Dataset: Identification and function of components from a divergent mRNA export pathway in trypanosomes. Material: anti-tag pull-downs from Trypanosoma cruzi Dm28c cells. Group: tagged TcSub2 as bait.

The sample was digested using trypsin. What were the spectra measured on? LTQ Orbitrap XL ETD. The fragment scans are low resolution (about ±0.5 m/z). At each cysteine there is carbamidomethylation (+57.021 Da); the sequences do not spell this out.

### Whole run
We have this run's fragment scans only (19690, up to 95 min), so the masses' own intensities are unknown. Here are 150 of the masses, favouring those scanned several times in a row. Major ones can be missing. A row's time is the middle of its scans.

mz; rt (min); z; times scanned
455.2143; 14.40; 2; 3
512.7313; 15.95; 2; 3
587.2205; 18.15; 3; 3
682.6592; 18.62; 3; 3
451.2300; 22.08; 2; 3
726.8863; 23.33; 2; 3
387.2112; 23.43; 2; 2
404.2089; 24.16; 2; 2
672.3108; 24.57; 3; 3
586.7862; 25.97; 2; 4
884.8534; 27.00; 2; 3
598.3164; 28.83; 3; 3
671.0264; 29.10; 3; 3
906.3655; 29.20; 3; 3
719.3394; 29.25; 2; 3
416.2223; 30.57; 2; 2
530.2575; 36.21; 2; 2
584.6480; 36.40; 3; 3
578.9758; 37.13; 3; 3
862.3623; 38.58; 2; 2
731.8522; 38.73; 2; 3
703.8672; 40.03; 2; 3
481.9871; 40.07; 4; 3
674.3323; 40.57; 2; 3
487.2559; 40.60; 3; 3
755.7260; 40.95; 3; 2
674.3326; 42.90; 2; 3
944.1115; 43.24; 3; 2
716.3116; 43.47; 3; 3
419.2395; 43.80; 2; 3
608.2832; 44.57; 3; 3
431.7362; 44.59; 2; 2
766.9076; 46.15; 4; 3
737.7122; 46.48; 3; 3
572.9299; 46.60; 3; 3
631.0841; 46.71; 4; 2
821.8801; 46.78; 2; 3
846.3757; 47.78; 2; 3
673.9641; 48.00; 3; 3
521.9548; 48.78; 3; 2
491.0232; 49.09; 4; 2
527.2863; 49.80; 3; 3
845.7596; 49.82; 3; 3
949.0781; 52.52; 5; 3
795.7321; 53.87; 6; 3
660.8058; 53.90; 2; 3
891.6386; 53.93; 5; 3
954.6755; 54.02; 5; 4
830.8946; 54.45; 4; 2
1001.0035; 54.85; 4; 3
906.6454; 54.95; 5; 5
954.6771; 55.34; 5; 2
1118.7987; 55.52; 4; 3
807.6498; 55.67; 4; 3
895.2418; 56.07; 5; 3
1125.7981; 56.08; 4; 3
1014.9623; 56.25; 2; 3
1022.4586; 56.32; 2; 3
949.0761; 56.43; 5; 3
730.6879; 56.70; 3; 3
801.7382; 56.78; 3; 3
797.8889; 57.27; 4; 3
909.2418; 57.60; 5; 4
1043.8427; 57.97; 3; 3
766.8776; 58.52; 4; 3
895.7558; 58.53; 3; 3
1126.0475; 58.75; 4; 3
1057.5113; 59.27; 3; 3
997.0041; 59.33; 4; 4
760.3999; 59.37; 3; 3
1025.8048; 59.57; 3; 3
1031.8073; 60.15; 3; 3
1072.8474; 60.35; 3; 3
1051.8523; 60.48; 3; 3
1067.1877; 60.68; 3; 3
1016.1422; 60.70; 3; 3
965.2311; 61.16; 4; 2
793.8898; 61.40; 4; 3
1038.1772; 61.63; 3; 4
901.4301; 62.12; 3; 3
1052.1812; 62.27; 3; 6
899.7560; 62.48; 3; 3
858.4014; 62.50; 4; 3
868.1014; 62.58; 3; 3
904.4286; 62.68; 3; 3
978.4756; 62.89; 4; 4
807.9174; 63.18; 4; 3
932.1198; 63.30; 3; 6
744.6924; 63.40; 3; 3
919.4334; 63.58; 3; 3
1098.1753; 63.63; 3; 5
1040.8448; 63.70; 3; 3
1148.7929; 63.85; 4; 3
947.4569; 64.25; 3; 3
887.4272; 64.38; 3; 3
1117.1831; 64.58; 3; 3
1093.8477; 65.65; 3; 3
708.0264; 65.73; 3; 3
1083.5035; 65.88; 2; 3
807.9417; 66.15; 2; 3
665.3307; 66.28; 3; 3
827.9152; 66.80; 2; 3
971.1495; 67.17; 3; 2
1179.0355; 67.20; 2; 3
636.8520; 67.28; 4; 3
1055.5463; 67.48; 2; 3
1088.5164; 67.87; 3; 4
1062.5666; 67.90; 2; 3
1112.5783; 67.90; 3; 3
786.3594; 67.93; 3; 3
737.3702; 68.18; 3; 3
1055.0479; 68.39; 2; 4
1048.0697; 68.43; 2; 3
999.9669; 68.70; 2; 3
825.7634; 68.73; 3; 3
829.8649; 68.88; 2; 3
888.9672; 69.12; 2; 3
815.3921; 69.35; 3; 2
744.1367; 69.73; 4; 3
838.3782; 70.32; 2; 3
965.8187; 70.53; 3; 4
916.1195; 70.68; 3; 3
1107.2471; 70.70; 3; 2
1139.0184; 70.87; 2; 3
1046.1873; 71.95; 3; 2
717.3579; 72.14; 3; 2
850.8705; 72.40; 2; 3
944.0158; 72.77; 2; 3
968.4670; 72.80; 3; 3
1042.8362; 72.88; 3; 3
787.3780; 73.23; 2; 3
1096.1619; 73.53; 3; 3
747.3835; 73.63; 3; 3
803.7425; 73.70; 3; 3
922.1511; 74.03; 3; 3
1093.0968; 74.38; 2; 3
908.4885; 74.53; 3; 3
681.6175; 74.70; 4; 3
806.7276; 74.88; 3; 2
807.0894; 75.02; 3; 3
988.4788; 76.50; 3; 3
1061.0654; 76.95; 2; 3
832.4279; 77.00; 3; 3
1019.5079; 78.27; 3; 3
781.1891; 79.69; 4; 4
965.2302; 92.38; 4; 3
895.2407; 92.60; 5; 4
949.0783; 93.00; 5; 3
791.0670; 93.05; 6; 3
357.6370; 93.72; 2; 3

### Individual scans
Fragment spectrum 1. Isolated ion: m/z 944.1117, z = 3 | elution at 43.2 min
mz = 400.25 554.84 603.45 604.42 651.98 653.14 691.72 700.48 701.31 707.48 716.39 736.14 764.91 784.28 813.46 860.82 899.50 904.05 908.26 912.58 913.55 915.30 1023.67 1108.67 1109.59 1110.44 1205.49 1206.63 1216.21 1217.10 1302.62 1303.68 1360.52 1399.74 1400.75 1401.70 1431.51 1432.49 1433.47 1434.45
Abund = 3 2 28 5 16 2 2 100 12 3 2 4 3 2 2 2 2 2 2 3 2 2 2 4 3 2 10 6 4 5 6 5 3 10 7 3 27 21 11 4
Suggested sequence: MFHQGMQYSSYAPPPPVQQQQPQR
Certainty: fairly confident, 90%
Peak annotations:
y3 400.25
y6 784.28
y7 912.58
y9 1108.67
y9²⁺ 554.84
y10 1205.49
y10²⁺ 603.45
y11 1302.62
y11²⁺ 651.98
y12 1399.74
y12²⁺ 700.48
y13²⁺ 736.14
y15²⁺ 860.82
b11 1360.52
b12 1431.51
b12²⁺ 716.39
b13²⁺ 764.91
b14²⁺ 813.46
b21²⁺ 1216.21
b12-H2O²⁺ 707.48
y7 iso1 913.55
y9 iso1 1109.59
y10 iso1 1206.63
y11 iso1 1303.68
y12 iso1 1400.75
b12 iso1 1432.49

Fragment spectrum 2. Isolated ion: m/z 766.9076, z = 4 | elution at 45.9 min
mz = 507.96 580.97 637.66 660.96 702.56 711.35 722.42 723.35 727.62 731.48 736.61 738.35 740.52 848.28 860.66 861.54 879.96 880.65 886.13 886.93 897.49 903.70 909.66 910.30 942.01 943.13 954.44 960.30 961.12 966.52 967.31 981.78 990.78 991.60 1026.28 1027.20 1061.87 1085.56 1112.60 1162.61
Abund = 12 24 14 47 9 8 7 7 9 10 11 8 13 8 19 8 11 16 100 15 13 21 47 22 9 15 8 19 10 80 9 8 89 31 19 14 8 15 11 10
Suggested sequence: APGLAPPHTTAAPYSETELPPRPAEAVPVK
Certainty: fairly confident, 90%
Peak annotations:
y9 966.52
y11²⁺ 580.97
y16²⁺ 860.66
y17²⁺ 942.01
y18²⁺ 990.78
y18³⁺ 660.96
y19²⁺ 1026.28
y20²⁺ 1061.87
y22²⁺ 1162.61
y25³⁺ 886.13
y26³⁺ 909.66
b11²⁺ 507.96
b12 1085.56
b8-H2O 723.35

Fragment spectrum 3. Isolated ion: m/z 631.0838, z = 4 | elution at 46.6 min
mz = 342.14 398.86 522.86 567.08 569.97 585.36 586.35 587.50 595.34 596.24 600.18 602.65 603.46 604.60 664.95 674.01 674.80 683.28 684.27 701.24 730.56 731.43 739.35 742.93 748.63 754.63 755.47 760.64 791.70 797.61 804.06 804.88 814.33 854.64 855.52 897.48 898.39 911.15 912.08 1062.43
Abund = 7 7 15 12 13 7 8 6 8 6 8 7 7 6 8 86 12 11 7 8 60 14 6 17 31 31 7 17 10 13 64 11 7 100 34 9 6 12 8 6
Suggested sequence: IEENNTLTFIVDSNANKTEIKK
Certainty: fairly confident, 90%
Peak annotations:
y10²⁺ 567.08
y12²⁺ 674.01
y13²⁺ 730.56
y14²⁺ 804.06
y15²⁺ 854.64
y16²⁺ 911.15
y20³⁺ 760.64
b5 600.18
b6 701.24
b7 814.33
b9 1062.43
y12-H2O²⁺ 664.95
b6-H2O 683.28
b8-H2O 897.48

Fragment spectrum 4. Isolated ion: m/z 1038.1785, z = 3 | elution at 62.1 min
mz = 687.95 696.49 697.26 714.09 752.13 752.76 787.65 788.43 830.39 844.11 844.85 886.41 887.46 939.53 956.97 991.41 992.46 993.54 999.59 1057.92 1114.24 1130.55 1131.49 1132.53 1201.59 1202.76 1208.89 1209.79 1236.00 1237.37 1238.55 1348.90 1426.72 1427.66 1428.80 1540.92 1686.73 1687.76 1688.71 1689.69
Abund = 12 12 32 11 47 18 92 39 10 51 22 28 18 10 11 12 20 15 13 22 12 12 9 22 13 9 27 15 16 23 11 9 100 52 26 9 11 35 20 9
Suggested sequence: EN(-nh3)GFEHPSEVQHQALPQAMLGADILAQAK
Certainty: doubtful, 35%
Other possibilities: other [leaning, 65%]
Peak annotations:
y9 886.41
y10 999.59
y11 1130.55
y12 1201.59
y14 1426.72
y14²⁺ 714.09
y23²⁺ 1208.89
b6 697.26
b11 1237.37
b12²⁺ 687.95
b13²⁺ 752.13
b14²⁺ 787.65
b15 1686.73
b15²⁺ 844.11
b19²⁺ 1057.92
b20²⁺ 1114.24
b23²⁺ 1236.00
b25²⁺ 1348.90
y9 iso1 887.46
y11 iso1 1131.49
y12 iso1 1202.76
b11 iso1 1238.55
y14 iso1 1427.66

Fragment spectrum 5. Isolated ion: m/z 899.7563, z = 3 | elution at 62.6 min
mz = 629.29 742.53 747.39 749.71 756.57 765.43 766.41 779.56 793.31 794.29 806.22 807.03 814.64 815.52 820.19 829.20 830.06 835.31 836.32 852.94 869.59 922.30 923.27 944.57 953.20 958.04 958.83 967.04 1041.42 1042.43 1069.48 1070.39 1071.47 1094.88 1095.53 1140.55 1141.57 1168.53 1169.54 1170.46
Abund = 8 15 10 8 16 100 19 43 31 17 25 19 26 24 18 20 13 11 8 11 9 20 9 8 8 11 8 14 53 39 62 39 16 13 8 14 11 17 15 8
Suggested sequence: AYHEQLSVSEISNAVFEPAS(fo)MMTK
Certainty: doubtful, 10%
Other possibilities: AYHEQLS(fo)VSEISNAVFEPASMMTK [doubtful, 5%]; AYHEQLSVSEISNAVFEPASMMT(fo)K [doubtful, 5%]; other [leaning, 80%]
The fragments leave the site open.
Peak annotations under the best match:
y7 793.31
y8 922.30
y9 1069.48
y10 1168.53
b7 829.20
b14²⁺ 765.43
b17²⁺ 953.20
b20²⁺ 1094.88
b14-H2O²⁺ 756.57
b5 or b11²⁺ 629.29
y7 iso1 794.29
b7 iso1 830.06
y8 iso1 923.27
y9 iso1 1070.39
y10 iso1 1169.54

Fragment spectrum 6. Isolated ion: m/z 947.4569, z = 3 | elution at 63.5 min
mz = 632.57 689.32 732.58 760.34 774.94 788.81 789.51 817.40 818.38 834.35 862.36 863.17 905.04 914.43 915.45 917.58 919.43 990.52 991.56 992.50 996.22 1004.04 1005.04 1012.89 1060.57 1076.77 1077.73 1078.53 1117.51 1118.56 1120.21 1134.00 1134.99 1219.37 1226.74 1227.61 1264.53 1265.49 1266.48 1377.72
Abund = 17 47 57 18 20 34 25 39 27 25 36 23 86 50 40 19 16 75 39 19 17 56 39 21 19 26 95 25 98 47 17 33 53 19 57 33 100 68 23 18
Suggested sequence: AGPYGQIFRPDNFIFGQS(fo)GAGNNWAK
Certainty: fairly confident, 90%
Peak annotations:
y6 689.32
y7 760.34
y8 817.40
y10 1060.57
y11 1117.51
y12 1264.53
y13 1377.72
y18²⁺ 1004.04
y19²⁺ 1077.73
y20²⁺ 1134.00
y22²⁺ 1226.74
y24³⁺ 905.04
b8 834.35
b9 990.52
b13²⁺ 732.58
b14²⁺ 788.81
b15²⁺ 862.36
b18²⁺ 1012.89
b20²⁺ 1076.77
b23²⁺ 1219.37
b9 iso1 991.56
y11 iso1 1118.56
y12 iso1 1265.49

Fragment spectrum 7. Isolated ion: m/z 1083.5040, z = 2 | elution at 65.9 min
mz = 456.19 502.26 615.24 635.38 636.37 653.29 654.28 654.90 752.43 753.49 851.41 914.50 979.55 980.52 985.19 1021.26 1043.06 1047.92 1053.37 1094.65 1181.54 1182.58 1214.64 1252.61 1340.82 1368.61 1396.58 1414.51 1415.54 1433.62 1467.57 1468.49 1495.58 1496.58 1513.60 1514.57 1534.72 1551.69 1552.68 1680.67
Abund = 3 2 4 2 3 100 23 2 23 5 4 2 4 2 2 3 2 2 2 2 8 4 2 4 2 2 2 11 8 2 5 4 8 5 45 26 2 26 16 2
Suggested sequence: (fo)-DAISAEPDSASDQVVPSFFR
Certainty: doubtful, 30%
Other possibilities: DAIS(fo)AEPDSASDQVVPSFFR [doubtful, 10%]; other [tentative, 60%]
The fragments leave the site open.
Peak annotations under the best match:
y5 653.29
y6 752.43
y7 851.41
y8 979.55
y9 1094.65
y10 1181.54
y11 1252.61
y14 1551.69
b6 615.24
b14 1414.51
b15 1513.60
y5-H2O 635.38
y5-NH3 636.37
y14-NH3 1534.72
b14-H2O 1396.58
b15-H2O 1495.58
y5 iso1 654.28
y6 iso1 753.49
y8 iso1 980.52
y10 iso1 1182.58
b14 iso1 1415.54
b15 iso1 1514.57
y14 iso1 1552.68

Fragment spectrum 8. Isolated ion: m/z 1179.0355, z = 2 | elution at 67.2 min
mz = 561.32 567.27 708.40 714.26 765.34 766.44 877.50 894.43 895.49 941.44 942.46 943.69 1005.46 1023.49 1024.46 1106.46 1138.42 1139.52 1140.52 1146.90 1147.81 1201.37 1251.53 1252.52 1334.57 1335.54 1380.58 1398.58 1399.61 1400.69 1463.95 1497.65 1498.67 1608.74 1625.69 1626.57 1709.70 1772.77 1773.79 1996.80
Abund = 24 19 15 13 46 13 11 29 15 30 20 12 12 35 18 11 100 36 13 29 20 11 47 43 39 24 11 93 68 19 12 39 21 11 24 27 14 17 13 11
Suggested sequence: EGADVLM(ox)QVM(ox)LDEEGFAESVR
Certainty: confident, 99%
Peak annotations:
y5 561.32
y6 708.40
y7 765.34
y8 894.43
y9 1023.49
y10 1138.42
y11 1251.53
y12 1398.58
y13 1497.65
y14 1625.69
y15 1772.77
b10 1106.46
b12 1334.57
b18 1996.80
y9-H2O 1005.46
y12-H2O 1380.58
y14-NH3 1608.74
b6-H2O 567.27
b7-H2O 714.26
b9-H2O 941.44
y7 iso1 766.44
y8 iso1 895.49
y9 iso1 1024.46
y10 iso1 1139.52
y11 iso1 1252.52
b12 iso1 1335.54
y12 iso1 1399.61
y13 iso1 1498.67
y14 iso1 1626.57
y15 iso1 1773.79

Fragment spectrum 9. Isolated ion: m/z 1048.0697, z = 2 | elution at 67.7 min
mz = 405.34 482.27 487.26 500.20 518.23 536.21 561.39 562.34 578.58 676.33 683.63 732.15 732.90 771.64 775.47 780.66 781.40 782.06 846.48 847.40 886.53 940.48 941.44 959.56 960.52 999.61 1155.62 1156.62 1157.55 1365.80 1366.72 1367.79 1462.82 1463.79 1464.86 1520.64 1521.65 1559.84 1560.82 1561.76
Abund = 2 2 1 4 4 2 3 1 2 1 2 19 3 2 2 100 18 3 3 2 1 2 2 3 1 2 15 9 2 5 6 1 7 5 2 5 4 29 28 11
Suggested sequence: FGTTEPPPLPVLAVDEATLK
Certainty: fairly confident, 90%
Peak annotations:
y5 561.39
y6 676.33
y7 775.47
y8 846.48
y9 959.56
y11 1155.62
y11²⁺ 578.58
y13 1365.80
y14 1462.82
y14²⁺ 732.15
y15 1559.84
y15²⁺ 780.66
b5 536.21
b9 940.48
y9-H2O 941.44
b5-H2O 518.23
y5 iso1 562.34
y8 iso1 847.40
y9 iso1 960.52
y11 iso1 1156.62
y14 iso1 1463.79
y15 iso1 1560.82

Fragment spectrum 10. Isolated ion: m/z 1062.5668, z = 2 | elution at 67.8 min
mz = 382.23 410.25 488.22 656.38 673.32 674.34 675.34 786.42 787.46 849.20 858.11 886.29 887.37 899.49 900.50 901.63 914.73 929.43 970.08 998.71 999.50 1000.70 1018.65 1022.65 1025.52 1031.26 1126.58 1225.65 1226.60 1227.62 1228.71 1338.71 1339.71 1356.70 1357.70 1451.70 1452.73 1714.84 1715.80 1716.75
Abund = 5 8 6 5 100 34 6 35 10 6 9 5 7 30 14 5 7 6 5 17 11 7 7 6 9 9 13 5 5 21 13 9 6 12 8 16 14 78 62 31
Suggested sequence: APQIPNFETQVLLPAMGAAR
Certainty: fairly confident, 90%
Peak annotations:
y7 673.32
y8 786.42
y9 899.49
y10 998.71
y12 1227.62
y13 1356.70
y16 1714.84
y16²⁺ 858.11
y17²⁺ 914.73
b4 410.25
b11 1225.65
b12 1338.71
b13 1451.70
y5-NH3 488.22
y7-NH3 656.38
a4 382.23
y11 or b10 1126.58
y7 iso1 674.34
y8 iso1 787.46
y9 iso1 900.50
y12 iso1 1228.71
y13 iso1 1357.70
b13 iso1 1452.73
y16 iso1 1715.80

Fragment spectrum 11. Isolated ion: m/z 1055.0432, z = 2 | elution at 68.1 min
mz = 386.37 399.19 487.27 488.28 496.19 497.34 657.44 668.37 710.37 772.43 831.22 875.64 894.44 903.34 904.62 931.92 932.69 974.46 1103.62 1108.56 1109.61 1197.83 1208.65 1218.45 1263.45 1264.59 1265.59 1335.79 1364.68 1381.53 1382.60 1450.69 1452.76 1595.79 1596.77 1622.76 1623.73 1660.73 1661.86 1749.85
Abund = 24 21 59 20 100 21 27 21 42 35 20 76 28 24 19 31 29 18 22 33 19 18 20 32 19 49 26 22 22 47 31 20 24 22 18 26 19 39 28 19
Suggested sequence: ITSFPIDAGVDVAITIPHDQ
Certainty: confident, 99%
Peak annotations:
y3 399.19
y4 496.19
y6 710.37
y8 894.44
y10 1108.56
y12 1264.59
y13 1335.79
y13²⁺ 668.37
y14 1450.69
y16 1660.73
y16²⁺ 831.22
y17²⁺ 904.62
b16-H2O 1595.79
y4 iso1 497.34
y10 iso1 1109.61
y12 iso1 1265.59
b16-H2O iso1 1596.77
y16 iso1 1661.86

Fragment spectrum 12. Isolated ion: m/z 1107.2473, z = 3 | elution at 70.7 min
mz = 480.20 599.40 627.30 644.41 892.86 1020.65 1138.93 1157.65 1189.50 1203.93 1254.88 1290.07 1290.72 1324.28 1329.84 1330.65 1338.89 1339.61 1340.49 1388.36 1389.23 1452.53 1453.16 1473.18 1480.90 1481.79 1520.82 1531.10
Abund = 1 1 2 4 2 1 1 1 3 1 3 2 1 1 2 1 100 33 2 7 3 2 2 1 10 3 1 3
Suggested sequence: LFVGQVPAMTTEEQLRPVFEPYGELLEVK
Certainty: fairly confident, 90%
Peak annotations:
y20²⁺ 1189.50
y21²⁺ 1254.88
y23²⁺ 1338.89
y24²⁺ 1388.36
y25²⁺ 1452.53
y26²⁺ 1480.90
b6 644.41
y23-H2O²⁺ 1329.84

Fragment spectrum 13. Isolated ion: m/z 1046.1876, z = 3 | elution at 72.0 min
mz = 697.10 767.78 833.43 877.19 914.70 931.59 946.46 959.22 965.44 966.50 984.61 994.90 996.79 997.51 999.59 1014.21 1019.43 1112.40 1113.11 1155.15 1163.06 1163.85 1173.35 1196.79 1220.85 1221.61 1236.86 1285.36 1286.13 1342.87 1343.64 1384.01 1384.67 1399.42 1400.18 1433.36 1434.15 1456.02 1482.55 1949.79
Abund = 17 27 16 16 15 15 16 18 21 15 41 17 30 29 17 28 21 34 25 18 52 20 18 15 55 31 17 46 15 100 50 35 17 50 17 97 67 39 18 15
Suggested sequence: LLLLDEDTCATNLMYRDDLMQQLVPR
Certainty: confident, 99%
Peak annotations:
y8 984.61
y12²⁺ 767.78
y15²⁺ 946.46
y16²⁺ 996.79
y18²⁺ 1112.40
y19²⁺ 1163.06
y20²⁺ 1220.85
y21²⁺ 1285.36
y22²⁺ 1342.87
y23²⁺ 1399.42
y24²⁺ 1456.02
b17²⁺ 1019.43
b23²⁺ 1384.01
b24²⁺ 1433.36

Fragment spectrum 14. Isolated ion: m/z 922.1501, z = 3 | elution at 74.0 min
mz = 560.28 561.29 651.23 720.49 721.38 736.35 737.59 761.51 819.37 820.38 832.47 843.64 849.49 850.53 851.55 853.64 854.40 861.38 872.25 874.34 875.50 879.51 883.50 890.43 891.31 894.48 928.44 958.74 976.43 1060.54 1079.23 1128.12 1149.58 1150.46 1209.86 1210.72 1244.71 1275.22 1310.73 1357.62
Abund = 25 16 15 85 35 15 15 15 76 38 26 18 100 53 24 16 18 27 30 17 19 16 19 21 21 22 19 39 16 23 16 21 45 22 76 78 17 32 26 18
Suggested sequence: APLAIGNVLPLGQIT(fo)EGCIVCNVEAK
Certainty: tentative, 40%
Other possibilities: other [tentative, 60%]
Peak annotations:
y5 560.28
y6 720.49
y7 819.37
y10 1149.58
y15²⁺ 853.64
y17²⁺ 958.74
b8 736.35
b9 849.49
b13 1244.71
b23²⁺ 1209.86
b9-NH3 832.47
y6 iso1 721.38
y7 iso1 820.38
b9 iso1 850.53
y10 iso1 1150.46

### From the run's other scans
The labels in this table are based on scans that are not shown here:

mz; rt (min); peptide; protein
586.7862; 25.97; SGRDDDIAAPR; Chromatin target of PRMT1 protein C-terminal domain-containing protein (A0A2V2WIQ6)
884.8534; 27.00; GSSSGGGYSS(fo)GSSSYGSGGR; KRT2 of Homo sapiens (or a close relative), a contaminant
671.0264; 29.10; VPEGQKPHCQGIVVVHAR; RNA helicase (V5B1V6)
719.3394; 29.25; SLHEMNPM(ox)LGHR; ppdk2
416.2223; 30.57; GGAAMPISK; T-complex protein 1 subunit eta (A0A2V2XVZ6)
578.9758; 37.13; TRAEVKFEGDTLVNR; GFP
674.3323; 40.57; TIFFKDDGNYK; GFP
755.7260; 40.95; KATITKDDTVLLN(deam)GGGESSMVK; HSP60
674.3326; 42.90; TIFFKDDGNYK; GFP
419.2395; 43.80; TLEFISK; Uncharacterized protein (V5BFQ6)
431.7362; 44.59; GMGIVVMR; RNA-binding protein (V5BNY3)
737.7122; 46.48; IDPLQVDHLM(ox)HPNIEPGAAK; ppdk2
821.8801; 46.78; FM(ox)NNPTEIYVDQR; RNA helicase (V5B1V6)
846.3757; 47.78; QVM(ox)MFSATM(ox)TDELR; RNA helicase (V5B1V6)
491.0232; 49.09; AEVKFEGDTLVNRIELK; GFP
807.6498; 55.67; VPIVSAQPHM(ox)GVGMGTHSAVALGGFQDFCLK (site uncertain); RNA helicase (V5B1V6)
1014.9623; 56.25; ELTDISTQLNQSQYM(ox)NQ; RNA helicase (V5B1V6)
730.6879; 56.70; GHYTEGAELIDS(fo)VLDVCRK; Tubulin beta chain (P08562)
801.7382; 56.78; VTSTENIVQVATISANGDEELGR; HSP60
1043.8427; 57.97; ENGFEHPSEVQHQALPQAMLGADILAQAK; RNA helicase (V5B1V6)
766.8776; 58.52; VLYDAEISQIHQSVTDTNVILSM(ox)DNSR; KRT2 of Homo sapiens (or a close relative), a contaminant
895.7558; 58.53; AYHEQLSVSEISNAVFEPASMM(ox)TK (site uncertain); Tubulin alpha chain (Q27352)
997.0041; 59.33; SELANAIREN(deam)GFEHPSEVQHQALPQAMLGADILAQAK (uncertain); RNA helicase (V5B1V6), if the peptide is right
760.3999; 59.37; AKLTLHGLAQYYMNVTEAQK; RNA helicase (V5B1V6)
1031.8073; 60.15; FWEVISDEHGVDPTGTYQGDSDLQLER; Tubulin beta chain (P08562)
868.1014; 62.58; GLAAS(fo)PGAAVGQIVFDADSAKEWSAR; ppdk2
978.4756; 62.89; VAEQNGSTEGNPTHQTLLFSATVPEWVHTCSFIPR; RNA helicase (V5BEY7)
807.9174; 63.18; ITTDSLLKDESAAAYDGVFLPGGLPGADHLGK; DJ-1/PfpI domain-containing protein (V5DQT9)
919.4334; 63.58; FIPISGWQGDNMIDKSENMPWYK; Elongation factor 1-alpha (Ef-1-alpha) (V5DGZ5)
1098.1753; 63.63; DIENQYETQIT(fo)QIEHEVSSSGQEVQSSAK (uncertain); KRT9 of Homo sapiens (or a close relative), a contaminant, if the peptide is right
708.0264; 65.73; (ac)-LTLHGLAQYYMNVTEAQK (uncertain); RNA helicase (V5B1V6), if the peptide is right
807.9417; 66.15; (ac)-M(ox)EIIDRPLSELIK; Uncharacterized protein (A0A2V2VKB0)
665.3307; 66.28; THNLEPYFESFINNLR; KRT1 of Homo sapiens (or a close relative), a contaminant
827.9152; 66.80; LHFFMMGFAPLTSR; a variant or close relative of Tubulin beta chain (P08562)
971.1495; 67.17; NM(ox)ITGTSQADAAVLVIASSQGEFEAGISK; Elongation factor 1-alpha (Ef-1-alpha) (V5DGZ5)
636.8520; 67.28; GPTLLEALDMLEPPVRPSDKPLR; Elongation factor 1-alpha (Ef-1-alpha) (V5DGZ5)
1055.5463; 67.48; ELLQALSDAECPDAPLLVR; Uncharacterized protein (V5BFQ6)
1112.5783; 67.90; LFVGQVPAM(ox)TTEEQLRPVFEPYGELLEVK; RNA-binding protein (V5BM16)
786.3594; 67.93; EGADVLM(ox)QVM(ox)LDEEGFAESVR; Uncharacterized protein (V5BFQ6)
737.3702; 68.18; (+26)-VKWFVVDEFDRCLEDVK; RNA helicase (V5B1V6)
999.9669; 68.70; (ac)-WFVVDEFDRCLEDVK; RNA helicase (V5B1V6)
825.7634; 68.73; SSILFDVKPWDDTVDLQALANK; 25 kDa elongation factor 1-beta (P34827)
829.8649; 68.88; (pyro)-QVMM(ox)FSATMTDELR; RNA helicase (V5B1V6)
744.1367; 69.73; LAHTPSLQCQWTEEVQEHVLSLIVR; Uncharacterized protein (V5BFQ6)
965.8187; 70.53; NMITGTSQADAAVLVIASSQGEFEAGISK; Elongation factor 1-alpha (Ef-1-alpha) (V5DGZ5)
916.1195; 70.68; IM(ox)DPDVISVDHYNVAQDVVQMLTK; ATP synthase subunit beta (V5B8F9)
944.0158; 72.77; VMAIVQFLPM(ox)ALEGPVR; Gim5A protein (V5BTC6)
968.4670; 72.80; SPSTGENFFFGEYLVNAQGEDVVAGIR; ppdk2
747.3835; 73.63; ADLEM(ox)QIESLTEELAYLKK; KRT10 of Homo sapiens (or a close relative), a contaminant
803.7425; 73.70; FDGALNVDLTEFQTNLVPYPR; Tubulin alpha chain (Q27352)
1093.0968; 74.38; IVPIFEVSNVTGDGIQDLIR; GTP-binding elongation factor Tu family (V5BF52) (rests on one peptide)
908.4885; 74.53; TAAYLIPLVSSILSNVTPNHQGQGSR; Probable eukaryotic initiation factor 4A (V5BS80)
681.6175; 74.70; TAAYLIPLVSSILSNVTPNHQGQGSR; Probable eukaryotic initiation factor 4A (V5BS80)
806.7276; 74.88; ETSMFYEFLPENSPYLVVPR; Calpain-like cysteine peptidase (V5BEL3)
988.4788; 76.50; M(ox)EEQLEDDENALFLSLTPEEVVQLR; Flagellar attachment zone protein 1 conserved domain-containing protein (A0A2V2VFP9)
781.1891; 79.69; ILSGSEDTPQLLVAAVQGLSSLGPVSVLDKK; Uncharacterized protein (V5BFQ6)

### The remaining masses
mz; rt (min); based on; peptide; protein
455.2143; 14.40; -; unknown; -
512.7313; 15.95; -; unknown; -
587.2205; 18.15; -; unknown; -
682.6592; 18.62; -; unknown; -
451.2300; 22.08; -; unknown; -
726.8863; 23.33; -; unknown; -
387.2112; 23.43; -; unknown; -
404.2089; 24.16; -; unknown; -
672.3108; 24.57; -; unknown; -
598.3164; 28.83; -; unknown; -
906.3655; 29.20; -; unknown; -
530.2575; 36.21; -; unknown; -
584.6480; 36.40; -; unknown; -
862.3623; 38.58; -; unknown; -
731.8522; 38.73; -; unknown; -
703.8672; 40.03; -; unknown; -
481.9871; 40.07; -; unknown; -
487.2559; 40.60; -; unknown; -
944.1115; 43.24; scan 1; MFHQGMQYSSYAPPPPVQQQQPQR; Uncharacterized protein (V5BBT3)
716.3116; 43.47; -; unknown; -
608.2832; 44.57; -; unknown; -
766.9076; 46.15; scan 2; APGLAPPHTTAAPYSETELPPRPAEAVPVK; Flagellum targeting protein kharon1 (V5B3K7)
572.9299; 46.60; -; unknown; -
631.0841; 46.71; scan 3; IEENNTLTFIVDSNANKTEIKK; Putative 60S ribosomal protein L23a (A0A2V2VER9)
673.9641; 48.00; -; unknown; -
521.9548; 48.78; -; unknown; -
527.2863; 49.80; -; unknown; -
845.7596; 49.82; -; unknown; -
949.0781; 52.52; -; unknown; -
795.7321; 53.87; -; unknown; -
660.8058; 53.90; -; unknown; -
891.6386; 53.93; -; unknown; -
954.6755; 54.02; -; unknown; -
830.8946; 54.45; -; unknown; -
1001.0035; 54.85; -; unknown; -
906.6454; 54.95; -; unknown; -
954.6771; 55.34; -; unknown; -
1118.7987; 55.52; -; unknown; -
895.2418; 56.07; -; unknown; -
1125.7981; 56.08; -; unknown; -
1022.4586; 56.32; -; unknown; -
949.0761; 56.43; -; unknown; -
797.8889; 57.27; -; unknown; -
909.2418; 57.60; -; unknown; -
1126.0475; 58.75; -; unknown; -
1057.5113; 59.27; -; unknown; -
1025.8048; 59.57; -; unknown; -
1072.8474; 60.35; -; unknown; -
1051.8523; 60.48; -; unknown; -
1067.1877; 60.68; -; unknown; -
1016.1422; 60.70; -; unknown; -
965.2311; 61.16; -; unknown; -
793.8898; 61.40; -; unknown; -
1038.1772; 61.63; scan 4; EN(-nh3)GFEHPSEVQHQALPQAMLGADILAQAK (only a guess); RNA helicase (V5B1V6), if the peptide is right
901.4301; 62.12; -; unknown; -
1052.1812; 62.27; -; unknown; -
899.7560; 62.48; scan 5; AYHEQLSVSEISNAVFEPAS(fo)MMTK (only a guess); Tubulin alpha chain (Q27352), if the peptide is right
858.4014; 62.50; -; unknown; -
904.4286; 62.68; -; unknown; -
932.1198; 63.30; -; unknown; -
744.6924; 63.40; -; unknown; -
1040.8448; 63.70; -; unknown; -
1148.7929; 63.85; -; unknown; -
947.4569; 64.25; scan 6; AGPYGQIFRPDNFIFGQS(fo)GAGNNWAK; Tubulin beta chain (P08562)
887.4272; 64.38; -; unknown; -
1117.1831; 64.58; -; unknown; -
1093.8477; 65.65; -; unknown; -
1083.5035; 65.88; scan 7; (fo)-DAISAEPDSASDQVVPSFFR (only a guess); Trans-sialidase (A0A2V2VDU1), if the peptide is right
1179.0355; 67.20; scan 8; EGADVLM(ox)QVM(ox)LDEEGFAESVR; Uncharacterized protein (V5BFQ6)
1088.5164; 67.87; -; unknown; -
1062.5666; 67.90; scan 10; APQIPNFETQVLLPAMGAAR; a variant or close relative of Uncharacterized protein (V5BGB6)
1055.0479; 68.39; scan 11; ITSFPIDAGVDVAITIPHDQ; Small ribosomal subunit protein uS10 (A0A2V2WDB1)
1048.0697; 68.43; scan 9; FGTTEPPPLPVLAVDEATLK; Uncharacterized protein (A0A2V2VIN4)
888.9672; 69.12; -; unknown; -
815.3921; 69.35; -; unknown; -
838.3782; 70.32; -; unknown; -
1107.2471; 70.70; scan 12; LFVGQVPAMTTEEQLRPVFEPYGELLEVK; RNA-binding protein (V5BM16)
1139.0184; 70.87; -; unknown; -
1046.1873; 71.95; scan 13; LLLLDEDTCATNLMYRDDLMQQLVPR; Mitochondrial RNA binding complex 1 subunit (V5BHU4)
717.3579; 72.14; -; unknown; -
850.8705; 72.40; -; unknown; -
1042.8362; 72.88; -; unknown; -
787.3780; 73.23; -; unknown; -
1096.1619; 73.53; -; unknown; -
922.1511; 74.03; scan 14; APLAIGNVLPLGQIT(fo)EGCIVCNVEAK (only a guess); Putative 60S ribosomal protein L8 (A0A2V2W5B2), if the peptide is right
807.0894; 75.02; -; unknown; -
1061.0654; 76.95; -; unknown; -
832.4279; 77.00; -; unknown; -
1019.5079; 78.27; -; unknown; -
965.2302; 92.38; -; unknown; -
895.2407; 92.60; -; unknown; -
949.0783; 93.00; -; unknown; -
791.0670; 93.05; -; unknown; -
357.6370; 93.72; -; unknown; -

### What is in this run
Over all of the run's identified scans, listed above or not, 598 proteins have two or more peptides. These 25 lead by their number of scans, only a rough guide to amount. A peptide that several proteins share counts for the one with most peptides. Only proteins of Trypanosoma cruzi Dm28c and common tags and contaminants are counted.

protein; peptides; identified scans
RNA helicase (TCDM_04204, V5B1V6); 68; 484
Pyruvate, phosphate dikinase (ppdk2, Q9GN79); 82; 228
Tubulin beta chain (P08562); 42; 203
Green fluorescent protein (GFP, P42212, Aequorea victoria); 32; 182
Uncharacterized protein (TCDM_06825, V5BFQ6); 43; 180
Elongation factor 1-alpha (Ef-1-alpha) (TCDM_04654, V5DGZ5); 40; 146
Keratin, type II cytoskeletal 1 (KRT1, P04264, Homo sapiens), a common contaminant; 54; 114
Tubulin alpha chain (Q27352); 32; 114
N-terminal region of Chorein, a TM vesicle-mediated sorter family protein (C3747_6g529, A0A2V2XI44); 95; 108
Chaperonin HSP60, mitochondrial (HSP60, Q95046); 47; 104
RNA helicase (TCDM_07268, V5BEY7); 44; 101
Uncharacterized protein (C4B63_268g10, A0A2V2UI68); 35; 88
Keratin, type I cytoskeletal 9 (KRT9, P35527, Homo sapiens), a common contaminant; 42; 84
Keratin, type I cytoskeletal 10 (KRT10, P13645, Homo sapiens), a common contaminant; 41; 76
Probable eukaryotic initiation factor 4A (TCDM_00483, V5BS80); 32; 65
Chromatin target of PRMT1 protein C-terminal domain-containing protein (C3747_113g95, A0A2V2WIQ6); 21; 59
Uncharacterized protein (C3747_45g243, A0A2V2WXX6); 46; 58
Keratin, type II cytoskeletal 2 epidermal (KRT2, P35908, Homo sapiens), a common contaminant; 39; 58
Uncharacterized protein (C4B63_20g45, A0A2V2VKB0); 20; 57
Uncharacterized protein (C4B63_22g183, A0A2V2VIN4); 19; 56
Trans-sialidase (C4B63_26g280, A0A2V2VDU1); 16; 54
Aminoglycoside phosphotransferase domain-containing protein (TCDM_08893, V5BFW1); 35; 53
Putative heat shock protein 70 (Hsp70) (C4B63_133g58, A0A2V2UPX3); 35; 53
Glyceraldehyde-3-phosphate dehydrogenase, glycosomal (P22513); 22; 53
WW domain-containing protein (C4B63_31g100, A0A2V2VAF0); 44; 51